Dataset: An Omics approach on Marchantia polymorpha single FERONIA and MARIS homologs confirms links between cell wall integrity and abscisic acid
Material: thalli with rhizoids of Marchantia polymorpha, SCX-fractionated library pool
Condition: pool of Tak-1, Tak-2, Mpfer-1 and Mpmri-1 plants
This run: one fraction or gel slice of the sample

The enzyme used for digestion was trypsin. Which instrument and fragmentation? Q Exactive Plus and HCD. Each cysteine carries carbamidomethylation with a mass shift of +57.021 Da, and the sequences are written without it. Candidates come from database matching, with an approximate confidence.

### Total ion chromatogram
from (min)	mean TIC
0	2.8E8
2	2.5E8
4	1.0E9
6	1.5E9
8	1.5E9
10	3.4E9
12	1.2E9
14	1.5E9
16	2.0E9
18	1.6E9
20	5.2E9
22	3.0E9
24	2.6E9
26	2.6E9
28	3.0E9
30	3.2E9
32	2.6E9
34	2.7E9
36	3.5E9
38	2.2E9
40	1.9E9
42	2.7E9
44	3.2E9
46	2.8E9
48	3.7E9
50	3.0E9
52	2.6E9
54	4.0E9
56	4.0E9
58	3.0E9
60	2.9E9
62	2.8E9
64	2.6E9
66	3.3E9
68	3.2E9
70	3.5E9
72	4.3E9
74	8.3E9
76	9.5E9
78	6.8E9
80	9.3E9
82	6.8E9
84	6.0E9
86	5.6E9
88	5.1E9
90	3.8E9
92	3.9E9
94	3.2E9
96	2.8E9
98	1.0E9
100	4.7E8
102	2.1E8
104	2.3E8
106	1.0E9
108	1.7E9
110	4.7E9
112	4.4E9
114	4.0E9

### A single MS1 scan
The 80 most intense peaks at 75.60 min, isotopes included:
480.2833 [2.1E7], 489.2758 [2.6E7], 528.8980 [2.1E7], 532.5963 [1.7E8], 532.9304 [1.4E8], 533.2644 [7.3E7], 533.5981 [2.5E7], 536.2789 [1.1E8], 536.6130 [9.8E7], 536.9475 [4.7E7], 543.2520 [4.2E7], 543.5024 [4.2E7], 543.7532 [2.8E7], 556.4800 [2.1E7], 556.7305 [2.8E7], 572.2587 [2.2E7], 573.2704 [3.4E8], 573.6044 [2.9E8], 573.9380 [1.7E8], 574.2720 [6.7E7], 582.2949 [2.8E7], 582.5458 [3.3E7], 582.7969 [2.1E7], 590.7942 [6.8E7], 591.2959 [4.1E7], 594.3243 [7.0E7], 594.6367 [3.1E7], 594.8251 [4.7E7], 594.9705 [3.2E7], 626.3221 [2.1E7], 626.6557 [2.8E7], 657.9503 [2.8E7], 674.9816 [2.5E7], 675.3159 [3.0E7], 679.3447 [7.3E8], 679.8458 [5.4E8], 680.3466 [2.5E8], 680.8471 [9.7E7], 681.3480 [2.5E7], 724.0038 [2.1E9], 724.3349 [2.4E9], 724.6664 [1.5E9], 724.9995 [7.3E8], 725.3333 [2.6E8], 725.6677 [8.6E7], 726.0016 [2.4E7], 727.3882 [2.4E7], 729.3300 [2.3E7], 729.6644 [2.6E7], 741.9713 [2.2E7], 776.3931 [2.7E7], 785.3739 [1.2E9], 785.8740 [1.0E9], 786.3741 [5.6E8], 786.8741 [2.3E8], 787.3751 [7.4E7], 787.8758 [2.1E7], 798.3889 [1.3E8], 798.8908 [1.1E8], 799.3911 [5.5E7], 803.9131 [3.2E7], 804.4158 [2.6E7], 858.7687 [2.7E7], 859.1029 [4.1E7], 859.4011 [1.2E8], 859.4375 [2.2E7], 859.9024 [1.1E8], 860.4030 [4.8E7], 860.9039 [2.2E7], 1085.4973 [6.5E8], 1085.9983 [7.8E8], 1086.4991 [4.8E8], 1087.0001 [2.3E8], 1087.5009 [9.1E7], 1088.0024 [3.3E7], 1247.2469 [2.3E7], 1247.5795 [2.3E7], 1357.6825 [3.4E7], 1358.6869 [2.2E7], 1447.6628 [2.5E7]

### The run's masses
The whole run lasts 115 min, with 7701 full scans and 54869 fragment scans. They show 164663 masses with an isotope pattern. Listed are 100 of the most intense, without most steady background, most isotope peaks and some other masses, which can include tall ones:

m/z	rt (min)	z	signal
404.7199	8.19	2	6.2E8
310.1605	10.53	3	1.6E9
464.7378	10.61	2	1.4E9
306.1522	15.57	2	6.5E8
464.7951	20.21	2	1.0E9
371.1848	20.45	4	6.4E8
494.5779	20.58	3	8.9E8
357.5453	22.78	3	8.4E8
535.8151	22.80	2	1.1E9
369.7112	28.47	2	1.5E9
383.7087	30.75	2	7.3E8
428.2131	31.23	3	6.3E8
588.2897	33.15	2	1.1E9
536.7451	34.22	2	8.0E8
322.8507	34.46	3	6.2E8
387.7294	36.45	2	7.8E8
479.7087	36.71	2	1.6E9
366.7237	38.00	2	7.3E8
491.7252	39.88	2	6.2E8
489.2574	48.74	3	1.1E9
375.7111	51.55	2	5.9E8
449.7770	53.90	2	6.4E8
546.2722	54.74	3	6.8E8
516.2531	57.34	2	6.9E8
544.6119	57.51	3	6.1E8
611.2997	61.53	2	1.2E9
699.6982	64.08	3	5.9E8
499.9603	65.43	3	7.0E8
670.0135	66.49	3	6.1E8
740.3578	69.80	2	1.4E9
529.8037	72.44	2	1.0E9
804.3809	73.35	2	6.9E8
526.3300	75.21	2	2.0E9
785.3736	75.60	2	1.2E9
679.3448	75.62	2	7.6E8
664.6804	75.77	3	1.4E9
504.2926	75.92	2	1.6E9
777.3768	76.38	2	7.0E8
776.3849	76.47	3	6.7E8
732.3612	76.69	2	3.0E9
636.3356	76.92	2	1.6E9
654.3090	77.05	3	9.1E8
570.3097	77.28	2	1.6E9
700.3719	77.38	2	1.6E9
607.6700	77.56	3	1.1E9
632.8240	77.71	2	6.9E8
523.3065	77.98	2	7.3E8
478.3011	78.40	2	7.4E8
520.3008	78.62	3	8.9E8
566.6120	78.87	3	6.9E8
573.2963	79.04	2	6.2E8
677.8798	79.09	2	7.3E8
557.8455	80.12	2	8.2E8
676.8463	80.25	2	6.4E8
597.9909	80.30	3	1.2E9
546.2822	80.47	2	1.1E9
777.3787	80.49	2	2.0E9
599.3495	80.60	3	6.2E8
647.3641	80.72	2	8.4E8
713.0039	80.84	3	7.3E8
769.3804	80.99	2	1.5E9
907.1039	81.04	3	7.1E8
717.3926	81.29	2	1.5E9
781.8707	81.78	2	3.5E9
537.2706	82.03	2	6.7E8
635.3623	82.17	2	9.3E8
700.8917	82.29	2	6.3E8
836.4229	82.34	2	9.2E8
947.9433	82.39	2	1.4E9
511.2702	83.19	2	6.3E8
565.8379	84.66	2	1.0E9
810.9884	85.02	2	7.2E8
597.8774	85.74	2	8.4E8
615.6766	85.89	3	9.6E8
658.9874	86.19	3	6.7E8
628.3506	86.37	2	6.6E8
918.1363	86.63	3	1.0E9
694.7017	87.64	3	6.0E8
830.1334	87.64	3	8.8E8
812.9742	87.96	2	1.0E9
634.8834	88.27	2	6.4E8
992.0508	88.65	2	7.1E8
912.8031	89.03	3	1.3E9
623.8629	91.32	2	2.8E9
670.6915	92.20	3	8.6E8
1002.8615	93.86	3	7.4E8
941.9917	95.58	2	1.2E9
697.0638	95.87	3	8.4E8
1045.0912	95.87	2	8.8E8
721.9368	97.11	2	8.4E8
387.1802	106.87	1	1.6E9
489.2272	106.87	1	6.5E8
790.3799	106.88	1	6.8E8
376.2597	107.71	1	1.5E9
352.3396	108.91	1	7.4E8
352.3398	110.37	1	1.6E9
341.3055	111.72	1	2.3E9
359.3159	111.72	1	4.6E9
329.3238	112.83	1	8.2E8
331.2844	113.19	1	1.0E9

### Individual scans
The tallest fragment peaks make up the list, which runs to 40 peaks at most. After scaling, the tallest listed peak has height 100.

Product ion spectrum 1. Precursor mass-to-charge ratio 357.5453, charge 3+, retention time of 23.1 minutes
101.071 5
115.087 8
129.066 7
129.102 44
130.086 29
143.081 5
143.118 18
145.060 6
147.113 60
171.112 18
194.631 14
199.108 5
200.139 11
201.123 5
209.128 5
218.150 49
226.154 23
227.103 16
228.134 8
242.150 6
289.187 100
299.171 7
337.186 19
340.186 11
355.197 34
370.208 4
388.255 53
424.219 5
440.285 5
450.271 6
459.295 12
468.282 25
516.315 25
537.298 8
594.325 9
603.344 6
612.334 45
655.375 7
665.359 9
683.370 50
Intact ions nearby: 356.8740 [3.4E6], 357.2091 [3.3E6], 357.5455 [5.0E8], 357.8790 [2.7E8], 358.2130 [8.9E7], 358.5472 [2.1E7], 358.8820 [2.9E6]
Ions assigned:
- y1, 147.113
- y2, 218.150
- y3, 289.187
- y4, 388.255
- y4++, 194.631
- y5, 459.295
- y6, 516.315
- y7, 603.344
- b2, 226.154
- b3, 355.197
- b4, 468.282
- b6, 612.334
- b7, 683.370
- y1-H2O, 129.102
- y1-NH3, 130.086
- y2-H2O, 200.139
- y2-NH3, 201.123
- b2-NH3, 209.128
- b3-H2O, 337.186
- b4-H2O, 450.271
- b5-H2O, 537.298
- b6-H2O, 594.325
- b7-H2O, 665.359
- a4, 440.285
- a7, 655.375
- internal GA-CO, 101.071
- internal AA-CO, 115.087
- internal GA, 129.066
- internal AA, 143.081
- internal AV-CO, 143.118
- internal SG, 145.060
- internal AV, 171.112
- internal PE-CO, 199.108
- internal PE, 227.103
- internal GAV, 228.134
- internal AVA, 242.150
- internal GAVA, 299.171
- internal PEL, 340.186
Proposed peptide: KPELSGAVAAK (very high, 99%)

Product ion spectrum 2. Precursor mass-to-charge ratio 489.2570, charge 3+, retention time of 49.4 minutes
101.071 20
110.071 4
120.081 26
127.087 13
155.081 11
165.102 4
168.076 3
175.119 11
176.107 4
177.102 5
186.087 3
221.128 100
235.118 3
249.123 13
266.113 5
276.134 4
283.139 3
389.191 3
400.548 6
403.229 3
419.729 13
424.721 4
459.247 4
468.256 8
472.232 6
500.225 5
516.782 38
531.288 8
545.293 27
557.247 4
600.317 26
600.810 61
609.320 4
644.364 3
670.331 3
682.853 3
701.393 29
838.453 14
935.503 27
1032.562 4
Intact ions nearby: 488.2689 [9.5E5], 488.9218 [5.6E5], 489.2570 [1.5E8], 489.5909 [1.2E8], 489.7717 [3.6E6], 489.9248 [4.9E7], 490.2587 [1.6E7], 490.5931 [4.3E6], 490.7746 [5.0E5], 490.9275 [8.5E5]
Ions assigned:
- y1, 175.119
- y3, 403.229
- y4, 531.288
- y6, 701.393
- y7, 838.453
- y7++, 419.729
- y8, 935.503
- y8++, 468.256
- y9, 1032.562
- y9++, 516.782
- y10++, 545.293
- y11++, 609.320
- y12++, 682.853
- b2, 249.123
- y8-H2O++, 459.247
- y11-H2O++, 600.317
- y11-NH3++, 600.810
- a2, 221.128
- internal GP-CO, 127.087
- internal GP, 155.081
- internal QG, 186.087
- internal PH, 235.118
- internal FQ, 276.134
- internal QGP, 283.139
- internal GPPH, 389.191
- imm. Q, 101.071
- imm. H, 110.071
- imm. F, 120.081
Proposed peptide: TFQGPPHGIQVER (very high, 99%)

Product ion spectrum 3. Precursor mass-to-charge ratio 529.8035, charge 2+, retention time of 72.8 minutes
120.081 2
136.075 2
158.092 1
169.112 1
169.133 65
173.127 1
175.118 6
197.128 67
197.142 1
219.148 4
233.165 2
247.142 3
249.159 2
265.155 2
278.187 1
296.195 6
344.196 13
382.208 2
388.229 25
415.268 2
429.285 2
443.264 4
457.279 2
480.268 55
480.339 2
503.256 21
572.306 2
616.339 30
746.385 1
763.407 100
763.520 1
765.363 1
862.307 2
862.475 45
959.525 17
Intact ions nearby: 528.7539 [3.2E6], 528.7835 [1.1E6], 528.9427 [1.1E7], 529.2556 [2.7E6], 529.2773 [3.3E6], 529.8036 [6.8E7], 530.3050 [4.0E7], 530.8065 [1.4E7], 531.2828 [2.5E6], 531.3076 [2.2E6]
Ions assigned:
- y1, 175.118
- y4, 388.229
- y5, 503.256
- y6, 616.339
- y7, 763.407
- y7++, 382.208
- y8, 862.475
- y9, 959.525
- y9++, 480.268
- b2, 197.128
- b3, 296.195
- b4, 443.264
- y1-NH3, 158.092
- y7-NH3, 746.385
- b3-H2O, 278.187
- a2, 169.133
- a4, 415.268
- internal VF-CO, 219.148
- internal VF, 247.142
- internal PVF, 344.196
- internal PVFL, 457.279
- internal PVFLD, 572.306
- imm. F, 120.081
Proposed peptide: VPVFLDGGVR (very high, 99%)

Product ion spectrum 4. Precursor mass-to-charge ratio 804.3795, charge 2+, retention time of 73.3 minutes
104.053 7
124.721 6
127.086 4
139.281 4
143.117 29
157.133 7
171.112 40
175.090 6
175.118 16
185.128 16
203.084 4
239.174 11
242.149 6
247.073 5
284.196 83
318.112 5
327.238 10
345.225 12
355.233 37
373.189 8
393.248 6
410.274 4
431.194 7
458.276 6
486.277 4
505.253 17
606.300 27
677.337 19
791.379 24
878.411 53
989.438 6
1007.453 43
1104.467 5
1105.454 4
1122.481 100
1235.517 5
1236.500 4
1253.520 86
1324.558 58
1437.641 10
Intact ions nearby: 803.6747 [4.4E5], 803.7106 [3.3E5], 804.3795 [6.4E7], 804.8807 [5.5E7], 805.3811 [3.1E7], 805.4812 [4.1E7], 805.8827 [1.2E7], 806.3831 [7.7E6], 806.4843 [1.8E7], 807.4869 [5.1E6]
Ions assigned:
- y1, 175.118
- y3, 345.225
- y4, 505.253
- y5, 606.300
- y6, 677.337
- y7, 791.379
- y8, 878.411
- y9, 1007.453
- y10, 1122.481
- y11, 1253.520
- y12, 1324.558
- y13, 1437.641
- b2, 171.112
- b3, 284.196
- b4, 355.233
- b5, 486.277
- y8-NH3++, 431.194
- y9-H2O, 989.438
- y10-H2O, 1104.467
- y10-NH3, 1105.454
- y11-H2O, 1235.517
- y11-NH3, 1236.500
- a2, 143.117
- a4, 327.238
- a5, 458.276
- internal LA-CO, 157.133
- internal AM-CO, 175.090
- internal LA, 185.128
- internal AM, 203.084
- internal MD, 247.073
- internal AMD, 318.112
- imm. M, 104.053
Proposed peptide: GILAMDESNATCGLR (very high, 99%)

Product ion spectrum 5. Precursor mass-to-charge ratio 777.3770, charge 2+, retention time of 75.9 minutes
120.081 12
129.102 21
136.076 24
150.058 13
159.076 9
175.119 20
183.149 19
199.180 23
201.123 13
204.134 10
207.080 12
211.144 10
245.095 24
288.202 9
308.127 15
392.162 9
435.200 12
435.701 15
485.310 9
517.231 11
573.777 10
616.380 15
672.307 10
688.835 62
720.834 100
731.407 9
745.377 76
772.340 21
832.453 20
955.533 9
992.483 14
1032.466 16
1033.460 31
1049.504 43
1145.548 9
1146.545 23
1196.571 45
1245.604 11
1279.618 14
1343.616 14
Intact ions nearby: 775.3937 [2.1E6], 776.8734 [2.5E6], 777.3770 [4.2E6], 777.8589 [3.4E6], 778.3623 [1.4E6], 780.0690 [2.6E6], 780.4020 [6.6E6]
Ions assigned:
- y1, 175.119
- y2, 288.202
- y6, 616.380
- y7, 731.407
- y8, 832.453
- y9, 992.483
- y10, 1049.504
- y11, 1196.571
- y12, 1343.616
- y12++, 672.307
- y13++, 720.834
- b2, 211.144
- y12-CH4SO, 1279.618
- y13-CH4SO++, 688.835
- a2, 183.149
- parent-CH4SO++, 745.377
- internal SA, 159.076
- internal PM(+15.99), 245.095
- internal PM(+15.99)F, 392.162
- imm. F, 120.081
Proposed peptide: LPM(+15.99)FGCTDSAAVLR (very high, 99%)

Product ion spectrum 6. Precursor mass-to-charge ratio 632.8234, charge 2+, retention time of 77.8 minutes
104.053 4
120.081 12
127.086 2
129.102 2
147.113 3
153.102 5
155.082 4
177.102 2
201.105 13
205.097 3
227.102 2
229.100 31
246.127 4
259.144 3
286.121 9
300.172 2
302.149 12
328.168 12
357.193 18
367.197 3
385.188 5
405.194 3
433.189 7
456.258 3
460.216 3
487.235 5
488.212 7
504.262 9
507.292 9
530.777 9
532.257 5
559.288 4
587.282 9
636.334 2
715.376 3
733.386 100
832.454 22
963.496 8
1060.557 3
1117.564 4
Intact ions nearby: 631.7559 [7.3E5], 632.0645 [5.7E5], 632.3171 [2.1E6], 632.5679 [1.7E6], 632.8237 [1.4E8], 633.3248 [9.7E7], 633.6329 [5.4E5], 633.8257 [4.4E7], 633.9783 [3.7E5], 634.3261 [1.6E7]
Ions assigned:
- y1, 147.113
- y5, 507.292
- y6, 636.334
- y7, 733.386
- y7++, 367.197
- y8, 832.454
- y9, 963.496
- y10++, 530.777
- y11, 1117.564
- y11++, 559.288
- b2, 205.097
- b3, 302.149
- b4, 433.189
- b5, 532.257
- y1-H2O, 129.102
- y7-H2O, 715.376
- a2, 177.102
- a4, 405.194
- a5, 504.262
- internal GP-CO, 127.086
- internal GP, 155.082
- internal PM-CO, 201.105
- internal PE, 227.102
- internal PM, 229.100
- internal GPM, 286.121
- internal PMV, 328.168
- internal GPMV, 385.188
- internal PEGGF, 488.212
- internal PEGGFV, 587.282
- imm. M, 104.053
- imm. F, 120.081
Proposed peptide: FGPMVPEGGFVK (very high, 99%)

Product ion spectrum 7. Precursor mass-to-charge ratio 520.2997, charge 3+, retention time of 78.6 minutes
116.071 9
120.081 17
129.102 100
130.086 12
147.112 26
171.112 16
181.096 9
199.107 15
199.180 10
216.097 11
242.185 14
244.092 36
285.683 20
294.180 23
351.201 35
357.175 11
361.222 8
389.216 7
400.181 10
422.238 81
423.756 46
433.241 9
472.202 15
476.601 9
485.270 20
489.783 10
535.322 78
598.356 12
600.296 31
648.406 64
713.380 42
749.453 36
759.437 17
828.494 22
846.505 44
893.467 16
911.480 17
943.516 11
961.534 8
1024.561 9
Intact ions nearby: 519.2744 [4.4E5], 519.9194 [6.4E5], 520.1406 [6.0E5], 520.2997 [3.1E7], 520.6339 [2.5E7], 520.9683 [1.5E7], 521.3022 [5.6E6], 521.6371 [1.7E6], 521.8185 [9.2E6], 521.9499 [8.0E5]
Ions assigned:
- y1, 147.112
- y2, 294.180
- y3, 351.201
- y4, 422.238
- y5, 535.322
- y6, 648.406
- y7, 749.453
- y8, 846.505
- y8++, 423.756
- y9, 961.534
- b2, 242.185
- b4, 485.270
- b5, 598.356
- b6, 713.380
- b8, 911.480
- b9, 1024.561
- y1-H2O, 129.102
- y1-NH3, 130.086
- y8-H2O, 828.494
- y9-H2O, 943.516
- b8-H2O, 893.467
- internal PT-CO, 171.112
- internal PT-H2O, 181.096
- internal PT, 199.107
- internal NE-CO, 216.097
- internal NE, 244.092
- internal NEI, 357.175
- internal IAGF, 389.216
- internal NEID, 472.202
- imm. F, 120.081
Proposed peptide: IKNEIDPTLIAGFK (very high, 99%)

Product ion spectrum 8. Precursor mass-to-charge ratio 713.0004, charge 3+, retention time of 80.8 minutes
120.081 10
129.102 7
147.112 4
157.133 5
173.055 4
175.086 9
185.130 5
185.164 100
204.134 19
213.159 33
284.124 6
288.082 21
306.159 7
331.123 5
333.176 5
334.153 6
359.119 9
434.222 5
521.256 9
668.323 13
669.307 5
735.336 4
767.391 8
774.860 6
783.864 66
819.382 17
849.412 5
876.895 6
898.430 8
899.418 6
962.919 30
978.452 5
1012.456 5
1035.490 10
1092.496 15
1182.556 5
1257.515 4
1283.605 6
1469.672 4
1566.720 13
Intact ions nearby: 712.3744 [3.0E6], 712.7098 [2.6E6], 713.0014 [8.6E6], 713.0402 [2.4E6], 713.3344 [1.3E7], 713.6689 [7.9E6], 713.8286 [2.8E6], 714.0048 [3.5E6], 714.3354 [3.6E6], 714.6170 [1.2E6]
Ions assigned:
- y1, 147.112
- y2, 204.134
- y3, 333.176
- y4, 434.222
- y5, 521.256
- y7, 767.391
- y8, 898.430
- y9, 1035.490
- y10, 1182.556
- y11, 1283.605
- y14, 1566.720
- y14++, 783.864
- y15++, 819.382
- y16++, 876.895
- y18++, 962.919
- y19++, 1012.456
- b2, 213.159
- b7, 668.323
- b14, 1469.672
- b14++, 735.336
- y1-H2O, 129.102
- y14-H2O++, 774.860
- a2, 185.164
- internal GD, 173.055
- internal DAP, 284.124
- internal GDD, 288.082
- internal GDDA, 359.119
- imm. F, 120.081
Proposed peptide: IVGDDAPGETFHMVFSTEGK (very high, 99%)

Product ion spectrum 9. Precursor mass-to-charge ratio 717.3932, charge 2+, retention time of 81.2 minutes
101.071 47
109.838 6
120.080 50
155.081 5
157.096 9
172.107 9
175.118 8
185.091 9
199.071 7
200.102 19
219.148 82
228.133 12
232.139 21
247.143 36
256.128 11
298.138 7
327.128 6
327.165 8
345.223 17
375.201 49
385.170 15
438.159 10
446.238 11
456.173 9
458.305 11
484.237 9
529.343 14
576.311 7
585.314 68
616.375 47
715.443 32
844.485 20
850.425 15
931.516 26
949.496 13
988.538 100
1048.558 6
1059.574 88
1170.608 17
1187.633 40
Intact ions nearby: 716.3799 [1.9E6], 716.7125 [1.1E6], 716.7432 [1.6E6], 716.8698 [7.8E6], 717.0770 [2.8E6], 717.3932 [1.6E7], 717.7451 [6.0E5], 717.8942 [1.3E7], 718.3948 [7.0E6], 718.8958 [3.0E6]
Ions assigned:
- y1, 175.118
- y2, 232.139
- y3, 345.223
- y4, 458.305
- y5, 529.343
- y6, 616.375
- y7, 715.443
- y8, 844.485
- y9, 931.516
- y10, 988.538
- y11, 1059.574
- y12, 1187.633
- b2, 247.143
- b3, 375.201
- b4, 446.238
- y12-NH3, 1170.608
- y12-H2O++, 585.314
- a2, 219.148
- internal QA-CO, 172.107
- internal QA, 200.102
- internal VQ, 228.133
- imm. Q, 101.071
- imm. F, 120.080
Proposed peptide: FVQAGSEVSALLGR (very high, 99%)

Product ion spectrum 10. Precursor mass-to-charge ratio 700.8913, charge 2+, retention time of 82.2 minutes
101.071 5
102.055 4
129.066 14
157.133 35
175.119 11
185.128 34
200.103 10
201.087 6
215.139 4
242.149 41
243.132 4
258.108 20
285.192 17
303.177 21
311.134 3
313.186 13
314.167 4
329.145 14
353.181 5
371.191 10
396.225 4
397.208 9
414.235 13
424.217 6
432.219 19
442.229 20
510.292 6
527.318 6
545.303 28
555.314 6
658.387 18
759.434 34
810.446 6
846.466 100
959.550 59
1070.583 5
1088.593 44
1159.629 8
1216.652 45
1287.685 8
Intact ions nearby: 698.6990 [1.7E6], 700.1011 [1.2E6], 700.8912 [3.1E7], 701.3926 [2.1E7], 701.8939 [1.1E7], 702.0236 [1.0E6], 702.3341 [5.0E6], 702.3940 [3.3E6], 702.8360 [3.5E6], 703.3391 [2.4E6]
Ions assigned:
- y1, 175.119
- y2, 303.177
- y3, 432.219
- y4, 545.303
- y5, 658.387
- y6, 759.434
- y7, 846.466
- y8, 959.550
- y9, 1088.593
- y10, 1159.629
- y11, 1216.652
- y12, 1287.685
- b2, 185.128
- b3, 242.149
- b4, 313.186
- b5, 442.229
- b6, 555.314
- y9-H2O, 1070.583
- b5-H2O, 424.217
- a2, 157.133
- a4, 285.192
- a5, 414.235
- a6, 527.318
- internal AG, 129.066
- internal AGA, 200.103
- internal AE, 201.087
- internal TL, 215.139
- internal EL, 243.132
- internal EQ, 258.108
- internal AGAE, 329.145
- internal LEQ-H2O, 353.181
- internal LEQ, 371.191
- imm. Q, 101.071
- imm. E, 102.055
Proposed peptide: LAGAELSTLLEQR (very high, 99%)

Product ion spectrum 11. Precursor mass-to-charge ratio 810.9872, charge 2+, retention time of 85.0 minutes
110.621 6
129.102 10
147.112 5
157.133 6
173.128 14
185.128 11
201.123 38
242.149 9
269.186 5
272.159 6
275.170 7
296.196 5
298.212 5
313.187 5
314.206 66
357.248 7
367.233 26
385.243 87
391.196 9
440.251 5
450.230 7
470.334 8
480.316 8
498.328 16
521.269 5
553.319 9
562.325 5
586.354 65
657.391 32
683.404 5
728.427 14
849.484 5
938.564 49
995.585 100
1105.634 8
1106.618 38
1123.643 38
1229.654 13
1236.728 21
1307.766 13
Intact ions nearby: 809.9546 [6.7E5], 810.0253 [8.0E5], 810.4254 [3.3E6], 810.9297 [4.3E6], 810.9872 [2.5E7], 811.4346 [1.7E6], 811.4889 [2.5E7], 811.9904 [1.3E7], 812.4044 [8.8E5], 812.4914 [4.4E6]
Ions assigned:
- y1, 147.112
- y2, 275.170
- y5, 586.354
- y6, 657.391
- y7, 728.427
- y9, 938.564
- y10, 995.585
- y11, 1123.643
- y11++, 562.325
- y12, 1236.728
- y13, 1307.766
- b2, 201.123
- b3, 314.206
- b4, 385.243
- b5, 498.328
- b7, 683.404
- y1-H2O, 129.102
- y11-H2O, 1105.634
- y11-NH3, 1106.618
- y11-H2O++, 553.319
- b3-H2O, 296.196
- b4-H2O, 367.233
- b5-H2O, 480.316
- a2, 173.128
- a4, 357.248
- a5, 470.334
- internal LA-CO, 157.133
- internal LA, 185.128
- internal IQ, 242.149
- internal LLA, 298.212
- internal AIQ, 313.187
- internal PTLQ, 440.251
Proposed peptide: SLLAIQGPLAAPTLQK (very high, 99%)

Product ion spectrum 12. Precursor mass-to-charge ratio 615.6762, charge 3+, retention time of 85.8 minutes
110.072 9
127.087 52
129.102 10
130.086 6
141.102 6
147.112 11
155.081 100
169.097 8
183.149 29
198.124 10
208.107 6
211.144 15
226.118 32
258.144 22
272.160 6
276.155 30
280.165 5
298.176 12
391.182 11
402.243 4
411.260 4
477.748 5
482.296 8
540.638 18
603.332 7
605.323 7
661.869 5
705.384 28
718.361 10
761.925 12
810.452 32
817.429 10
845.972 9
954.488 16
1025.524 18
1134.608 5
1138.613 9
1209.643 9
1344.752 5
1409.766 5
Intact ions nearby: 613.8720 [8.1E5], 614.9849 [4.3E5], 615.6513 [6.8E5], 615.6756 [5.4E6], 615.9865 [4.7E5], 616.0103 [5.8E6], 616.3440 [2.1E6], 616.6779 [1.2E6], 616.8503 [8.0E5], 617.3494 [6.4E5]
Ions assigned:
- y1, 147.112
- y2, 276.155
- y3, 391.182
- y5, 603.332
- y6, 718.361
- y7, 817.429
- y8, 954.488
- y8++, 477.748
- y9, 1025.524
- y10, 1138.613
- y11, 1209.643
- y11++, 605.323
- y12++, 661.869
- y13, 1409.766
- y13++, 705.384
- y14++, 761.925
- y15++, 810.452
- y15+++, 540.638
- y16++, 845.972
- b2, 155.081
- b3, 226.118
- y1-H2O, 129.102
- y1-NH3, 130.086
- y2-H2O, 258.144
- b3-H2O, 208.107
- a2, 127.087
- a3, 198.124
- internal PA-CO, 141.102
- internal PA, 169.097
- internal PL-CO, 183.149
- internal PL, 211.144
- internal SLA, 272.160
- internal PLS-H2O, 280.165
- internal PLS, 298.176
- internal PLSL, 411.260
- internal PLSLA, 482.296
- imm. H, 110.072
Proposed peptide: GPAPLSLALAHVDVIDEK (very high, 99%)

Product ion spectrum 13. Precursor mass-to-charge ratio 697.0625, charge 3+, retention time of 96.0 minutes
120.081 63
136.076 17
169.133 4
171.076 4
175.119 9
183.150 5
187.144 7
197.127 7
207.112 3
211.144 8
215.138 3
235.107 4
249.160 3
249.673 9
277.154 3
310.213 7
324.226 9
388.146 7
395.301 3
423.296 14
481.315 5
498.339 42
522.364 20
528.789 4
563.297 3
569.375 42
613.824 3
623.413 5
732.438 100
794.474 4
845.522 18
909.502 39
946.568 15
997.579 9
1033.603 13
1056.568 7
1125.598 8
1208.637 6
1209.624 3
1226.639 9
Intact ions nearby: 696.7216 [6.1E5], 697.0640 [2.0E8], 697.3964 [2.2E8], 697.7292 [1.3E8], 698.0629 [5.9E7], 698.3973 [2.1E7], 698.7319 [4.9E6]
Ions assigned:
- y1, 175.119
- y4, 498.339
- y4++, 249.673
- y5, 569.375
- y6, 732.438
- y7, 845.522
- y8, 946.568
- y9, 1033.603
- b2, 197.127
- b3, 310.213
- b4, 423.296
- b5, 522.364
- b6, 623.413
- b8, 794.474
- b9, 909.502
- b10, 1056.568
- y4-NH3, 481.315
- b11-H2O, 1125.598
- b12-H2O, 1226.639
- a2, 169.133
- a4, 395.301
- internal PI-CO, 183.150
- internal TL-CO, 187.144
- internal FS-CO, 207.112
- internal PI, 211.144
- internal TL, 215.138
- internal FS, 235.107
- internal LY-CO, 249.160
- internal LY, 277.154
- internal PII, 324.226
- internal TGND, 388.146
- imm. F, 120.081
- imm. Y, 136.076
Proposed peptide: VPIIVTGNDFSTLYAPLIR (very high, 99%)

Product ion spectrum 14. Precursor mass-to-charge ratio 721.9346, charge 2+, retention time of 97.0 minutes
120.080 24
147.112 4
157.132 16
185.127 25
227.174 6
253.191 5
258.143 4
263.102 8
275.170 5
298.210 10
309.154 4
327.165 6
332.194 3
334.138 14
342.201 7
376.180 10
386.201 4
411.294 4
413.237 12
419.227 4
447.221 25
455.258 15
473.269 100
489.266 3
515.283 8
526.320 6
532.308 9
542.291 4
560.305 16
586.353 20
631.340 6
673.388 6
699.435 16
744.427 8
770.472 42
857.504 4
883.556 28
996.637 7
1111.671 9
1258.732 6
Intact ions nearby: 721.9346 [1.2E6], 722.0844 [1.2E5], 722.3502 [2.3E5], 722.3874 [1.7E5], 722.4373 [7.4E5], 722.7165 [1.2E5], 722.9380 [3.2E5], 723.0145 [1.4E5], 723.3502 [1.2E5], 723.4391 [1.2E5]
Ions assigned:
- y1, 147.112
- y2, 275.170
- y4, 473.269
- y5, 586.353
- y6, 699.435
- y7, 770.472
- y8, 883.556
- y9, 996.637
- y10, 1111.671
- y11, 1258.732
- b2, 185.127
- b3, 332.194
- b4, 447.221
- b5, 560.305
- b6, 673.388
- b7, 744.427
- b8, 857.504
- y2-NH3, 258.143
- y4-H2O, 455.258
- b5-H2O, 542.291
- a2, 157.132
- a4, 419.227
- a5, 532.308
- internal LI, 227.174
- internal FD, 263.102
- internal LIA, 298.210
- internal PTQ-H2O, 309.154
- internal PTQ, 327.165
- internal AFD, 334.138
- internal DLI, 342.201
- internal LIAL, 411.294
- internal DLIA, 413.237
- internal FDLI, 489.266
- imm. F, 120.080
Proposed peptide: LAFDLIALIPTQK (very high, 99%)

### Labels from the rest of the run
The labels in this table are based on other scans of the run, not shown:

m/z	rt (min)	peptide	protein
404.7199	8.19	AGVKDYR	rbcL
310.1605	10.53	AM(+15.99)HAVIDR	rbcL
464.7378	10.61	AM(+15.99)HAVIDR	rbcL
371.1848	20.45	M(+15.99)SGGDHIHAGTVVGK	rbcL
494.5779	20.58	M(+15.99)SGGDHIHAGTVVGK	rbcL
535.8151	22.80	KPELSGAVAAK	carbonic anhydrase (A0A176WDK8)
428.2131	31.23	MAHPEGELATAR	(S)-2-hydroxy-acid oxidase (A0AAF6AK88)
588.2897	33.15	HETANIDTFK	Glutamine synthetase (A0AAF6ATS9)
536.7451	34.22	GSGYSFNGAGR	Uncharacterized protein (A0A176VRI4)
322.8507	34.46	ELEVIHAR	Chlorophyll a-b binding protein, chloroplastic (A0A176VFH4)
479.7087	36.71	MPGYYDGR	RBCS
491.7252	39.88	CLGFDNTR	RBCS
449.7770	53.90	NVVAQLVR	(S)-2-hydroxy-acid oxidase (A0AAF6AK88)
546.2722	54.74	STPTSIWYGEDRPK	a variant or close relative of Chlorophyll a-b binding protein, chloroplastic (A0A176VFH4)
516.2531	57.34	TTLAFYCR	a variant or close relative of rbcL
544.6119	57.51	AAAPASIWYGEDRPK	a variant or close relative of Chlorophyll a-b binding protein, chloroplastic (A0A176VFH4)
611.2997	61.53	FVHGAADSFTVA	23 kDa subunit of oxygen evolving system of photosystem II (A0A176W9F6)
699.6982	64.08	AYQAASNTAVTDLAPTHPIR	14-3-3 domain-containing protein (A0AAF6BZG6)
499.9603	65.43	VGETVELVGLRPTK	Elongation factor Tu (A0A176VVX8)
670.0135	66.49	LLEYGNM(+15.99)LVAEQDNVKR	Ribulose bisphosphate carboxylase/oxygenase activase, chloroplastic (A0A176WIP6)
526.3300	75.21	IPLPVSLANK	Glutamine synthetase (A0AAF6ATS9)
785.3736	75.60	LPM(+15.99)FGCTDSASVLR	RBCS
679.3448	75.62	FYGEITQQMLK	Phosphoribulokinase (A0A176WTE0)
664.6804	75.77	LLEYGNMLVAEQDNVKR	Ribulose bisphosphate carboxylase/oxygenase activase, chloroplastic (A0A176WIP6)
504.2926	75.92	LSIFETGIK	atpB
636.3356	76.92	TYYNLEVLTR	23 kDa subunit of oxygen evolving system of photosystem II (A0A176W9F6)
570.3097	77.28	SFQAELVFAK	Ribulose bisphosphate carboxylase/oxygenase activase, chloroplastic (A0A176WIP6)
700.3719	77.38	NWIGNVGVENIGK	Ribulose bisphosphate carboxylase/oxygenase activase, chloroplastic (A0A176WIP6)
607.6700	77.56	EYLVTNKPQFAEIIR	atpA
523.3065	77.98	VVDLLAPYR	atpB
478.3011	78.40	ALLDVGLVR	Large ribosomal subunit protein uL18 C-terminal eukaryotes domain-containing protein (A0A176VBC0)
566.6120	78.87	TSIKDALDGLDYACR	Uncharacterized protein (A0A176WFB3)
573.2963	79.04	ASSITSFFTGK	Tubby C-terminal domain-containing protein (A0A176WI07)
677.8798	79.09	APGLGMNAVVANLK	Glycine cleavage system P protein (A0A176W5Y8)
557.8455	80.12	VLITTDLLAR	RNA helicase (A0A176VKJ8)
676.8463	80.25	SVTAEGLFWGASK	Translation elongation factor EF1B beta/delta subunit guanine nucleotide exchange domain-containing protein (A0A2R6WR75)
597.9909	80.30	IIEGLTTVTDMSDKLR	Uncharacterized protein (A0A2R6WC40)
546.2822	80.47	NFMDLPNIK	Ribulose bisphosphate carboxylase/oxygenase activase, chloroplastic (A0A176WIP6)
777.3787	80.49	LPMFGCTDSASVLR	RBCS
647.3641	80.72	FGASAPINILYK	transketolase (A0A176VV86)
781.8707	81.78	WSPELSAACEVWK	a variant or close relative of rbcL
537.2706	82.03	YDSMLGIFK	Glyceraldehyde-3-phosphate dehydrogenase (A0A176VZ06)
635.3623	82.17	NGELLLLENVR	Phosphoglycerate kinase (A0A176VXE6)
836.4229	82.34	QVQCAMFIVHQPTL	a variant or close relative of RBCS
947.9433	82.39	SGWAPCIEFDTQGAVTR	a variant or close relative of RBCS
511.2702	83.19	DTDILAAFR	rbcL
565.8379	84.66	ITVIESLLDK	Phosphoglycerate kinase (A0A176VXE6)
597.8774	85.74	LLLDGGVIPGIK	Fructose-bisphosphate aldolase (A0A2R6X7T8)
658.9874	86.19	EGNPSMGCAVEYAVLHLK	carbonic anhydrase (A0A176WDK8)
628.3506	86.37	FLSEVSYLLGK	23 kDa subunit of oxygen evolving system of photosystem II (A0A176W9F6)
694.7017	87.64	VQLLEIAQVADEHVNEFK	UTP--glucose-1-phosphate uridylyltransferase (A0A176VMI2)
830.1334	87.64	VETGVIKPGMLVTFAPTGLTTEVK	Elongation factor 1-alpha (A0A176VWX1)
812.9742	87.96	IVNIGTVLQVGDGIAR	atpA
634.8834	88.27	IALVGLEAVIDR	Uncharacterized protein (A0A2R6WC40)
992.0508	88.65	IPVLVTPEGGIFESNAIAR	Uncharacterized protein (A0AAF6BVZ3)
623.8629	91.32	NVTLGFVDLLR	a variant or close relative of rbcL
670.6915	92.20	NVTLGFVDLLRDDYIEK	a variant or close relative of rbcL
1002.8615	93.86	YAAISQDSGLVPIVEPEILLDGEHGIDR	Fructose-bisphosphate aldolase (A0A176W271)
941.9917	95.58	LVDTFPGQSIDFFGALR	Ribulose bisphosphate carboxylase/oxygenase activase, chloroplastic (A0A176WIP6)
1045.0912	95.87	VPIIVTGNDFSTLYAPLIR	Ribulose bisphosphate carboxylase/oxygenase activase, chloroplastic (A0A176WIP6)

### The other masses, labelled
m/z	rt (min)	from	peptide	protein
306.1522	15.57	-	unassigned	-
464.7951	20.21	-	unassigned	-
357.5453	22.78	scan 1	KPELSGAVAAK	carbonic anhydrase (A0A176WDK8)
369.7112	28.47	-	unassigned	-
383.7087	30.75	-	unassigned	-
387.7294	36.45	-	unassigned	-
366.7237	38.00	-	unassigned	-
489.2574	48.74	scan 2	TFQGPPHGIQVER	rbcL
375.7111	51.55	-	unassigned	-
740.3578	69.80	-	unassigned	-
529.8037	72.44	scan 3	VPVFLDGGVR	(S)-2-hydroxy-acid oxidase (A0AAF6AK88)
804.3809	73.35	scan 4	GILAMDESNATCGLR	Fructose-bisphosphate aldolase (A0A176W271)
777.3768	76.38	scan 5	LPM(+15.99)FGCTDSAAVLR	a variant or close relative of RBCS
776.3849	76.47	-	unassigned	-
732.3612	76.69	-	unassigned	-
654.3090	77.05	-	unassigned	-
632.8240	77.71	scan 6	FGPMVPEGGFVK	Bet v I/Major latex protein domain-containing protein (A0A176VUB5)
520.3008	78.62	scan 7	IKNEIDPTLIAGFK	ATP synthase delta chain, chloroplastic (A0A176WST2)
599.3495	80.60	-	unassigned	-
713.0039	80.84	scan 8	IVGDDAPGETFHMVFSTEGK	Ferredoxin--NADP reductase, chloroplastic (A0A176WBD1)
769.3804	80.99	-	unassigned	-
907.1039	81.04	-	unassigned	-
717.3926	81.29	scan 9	FVQAGSEVSALLGR	atpB
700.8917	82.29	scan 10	LAGAELSTLLEQR	ATPA
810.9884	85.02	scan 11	SLLAIQGPLAAPTLQK	Aminomethyltransferase, mitochondrial (A0A176WBQ4)
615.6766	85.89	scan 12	GPAPLSLALAHVDVIDEK	plastoquinol--plastocyanin reductase (A0A2R6XGM8)
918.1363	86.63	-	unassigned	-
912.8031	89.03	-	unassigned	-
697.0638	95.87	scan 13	VPIIVTGNDFSTLYAPLIR	Ribulose bisphosphate carboxylase/oxygenase activase, chloroplastic (A0A176WIP6)
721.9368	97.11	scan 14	LAFDLIALIPTQK	Uncharacterized protein (A0A2R6WC40)
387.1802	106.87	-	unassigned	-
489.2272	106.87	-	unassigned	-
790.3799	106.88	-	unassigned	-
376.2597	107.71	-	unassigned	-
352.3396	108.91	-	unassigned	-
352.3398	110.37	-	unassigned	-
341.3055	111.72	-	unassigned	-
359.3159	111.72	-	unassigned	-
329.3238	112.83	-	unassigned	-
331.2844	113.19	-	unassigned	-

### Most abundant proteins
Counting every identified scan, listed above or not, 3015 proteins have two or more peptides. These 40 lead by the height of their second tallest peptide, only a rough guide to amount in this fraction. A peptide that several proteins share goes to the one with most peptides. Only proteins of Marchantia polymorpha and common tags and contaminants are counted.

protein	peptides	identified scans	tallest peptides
Ribulose bisphosphate carboxylase large chain (rbcL, P06292)	80	456	3.5E9 2.8E9 2.4E9
Ribulose bisphosphate carboxylase/oxygenase activase, chloroplastic (AXG93_3242s1460, A0A176WIP6)	40	170	1.6E9 1.6E9 1.4E9
Ribulose bisphosphate carboxylase small subunit, chloroplastic (RBCS, A0A176WD83)	29	144	2.0E9 1.6E9 1.4E9
ATP synthase subunit beta, chloroplastic (atpB, P06284)	29	125	1.6E9 1.5E9 7.3E8
23 kDa subunit of oxygen evolving system of photosystem II (AXG93_509s1060, A0A176W9F6)	18	75	1.6E9 1.2E9 6.6E8
Glutamine synthetase (Mp_1g24330, A0AAF6ATS9)	23	62	2.0E9 1.1E9 2.6E8
ATP synthase subunit alpha, chloroplastic (atpA, P06283)	28	96	1.1E9 1.0E9 5.0E8
Phosphoglycerate kinase (AXG93_1543s1030, A0A176VXE6)	31	104	1.0E9 9.3E8 4.1E8
Elongation factor 1-alpha (AXG93_4620s1140, A0A176VWX1)	40	87	1.3E9 8.8E8 4.0E8
Uncharacterized protein (MARPO_0112s0050, A0A2R6WC40)	46	114	1.2E9 8.4E8 6.4E8
Fructose-bisphosphate aldolase (AXG93_4542s1060, A0A176W271)	25	84	7.4E8 6.9E8 4.3E8
carbonic anhydrase (AXG93_2018s1610, A0A176WDK8)	21	58	1.1E9 6.7E8 2.8E8
(S)-2-hydroxy-acid oxidase (Mp_1g01210, A0AAF6AK88)	21	95	1.0E9 6.4E8 6.3E8
Chlorophyll a-b binding protein, chloroplastic (AXG93_2839s1570, A0A176VFH4)	27	84	6.8E8 6.2E8 6.1E8
transketolase (AXG93_3340s1130, A0A176VV86)	30	103	8.4E8 5.8E8 5.3E8
Uncharacterized protein (AXG93_3506s1130, A0A176VKF2)	42	105	1.1E9 4.9E8 2.9E8
Aminomethyltransferase, mitochondrial (AXG93_1474s1190, A0A176WBQ4)	25	62	7.2E8 4.9E8 2.9E8
Translation elongation factor EF1B beta/delta subunit guanine nucleotide exchange domain-containing protein (MARPO_0064s0033, A0A2R6WR75)	8	19	6.4E8 4.9E8 1.6E8
Glyceraldehyde-3-phosphate dehydrogenase (AXG93_4577s1050, A0A176W4W7)	29	100	1.7E9 4.7E8 4.5E8
Fructose-bisphosphate aldolase (MARPO_0031s0128, A0A2R6X7T8)	20	34	8.4E8 4.7E8 1.7E8
Glycine cleavage system P protein (AXG93_1062s1130, A0A176W5Y8)	40	92	7.3E8 4.6E8 3.6E8
Phospholipase D (Mp_3g10710, A0AAF6AZG3)	22	38	5.2E8 4.2E8 2.6E8
Elongation factor Tu (AXG93_1052s1180, A0A176VVX8)	16	39	7.0E8 4.0E8 1.2E8
ATP synthase subunit beta (AXG93_1502s1050, A0A176WFE7)	20	43	4.3E8 3.9E8 1.2E8
14-3-3 domain-containing protein (Mp_7g14230, A0AAF6BZG6)	14	41	5.9E8 3.9E8 3.5E8
Photosystem I reaction center subunit II, chloroplastic (AXG93_3017s1420, A0A176WIF1)	13	48	4.2E8 3.6E8 3.3E8
ATP synthase subunit alpha, mitochondrial (ATPA, P26854)	19	40	6.3E8 3.6E8 2.2E8
Small ribosomal subunit protein uS2 (AXG93_4751s1100, A0A176VH07)	8	12	3.6E8 3.6E8 2.2E8
Uncharacterized protein (AXG93_1154s1090, A0A176WT10)	6	11	3.9E8 3.6E8 2.4E8
Ricin B lectin domain-containing protein (AXG93_4079s1000, A0A176VUP4)	12	25	4.9E8 3.5E8 2.4E8
RuBisCO large subunit-binding protein subunit beta, chloroplastic (AXG93_3040s1370, A0A176VZV5)	21	35	4.1E8 3.4E8 3.4E8
Glyceraldehyde-3-phosphate dehydrogenase (AXG93_812s1060, A0A176VZ06)	15	28	6.7E8 3.4E8 2.8E8
fructose-bisphosphatase (AXG93_2015s1180, A0A176W444)	11	24	5.5E8 3.4E8 1.3E8
Ferredoxin--NADP reductase, chloroplastic (AXG93_3612s1120, A0A176WBD1)	15	45	7.3E8 3.3E8 2.3E8
Ribosomal protein L15 (AXG93_1130s1390, A0A176VJD1)	6	11	3.3E8 3.2E8 1.5E8
F-ATPase gamma subunit (Mp_5g19870, A0AAF6BK76)	20	29	3.7E8 3.0E8 2.7E8
peroxidase (AXG93_1847s1510, A0A176VIS0)	13	20	5.4E8 2.9E8 1.8E8
Uncharacterized protein (AXG93_2587s1170, A0A176WSZ5)	10	17	4.5E8 2.9E8 9.5E7
Thioredoxin domain-containing protein (AXG93_2772s1110, A0A176WI37)	4	6	3.1E8 2.9E8 8.6E6
Histidine kinase/HSP90-like ATPase domain-containing protein (AXG93_4689s1050, A0A176WK91)	32	77	3.1E8 2.8E8 2.7E8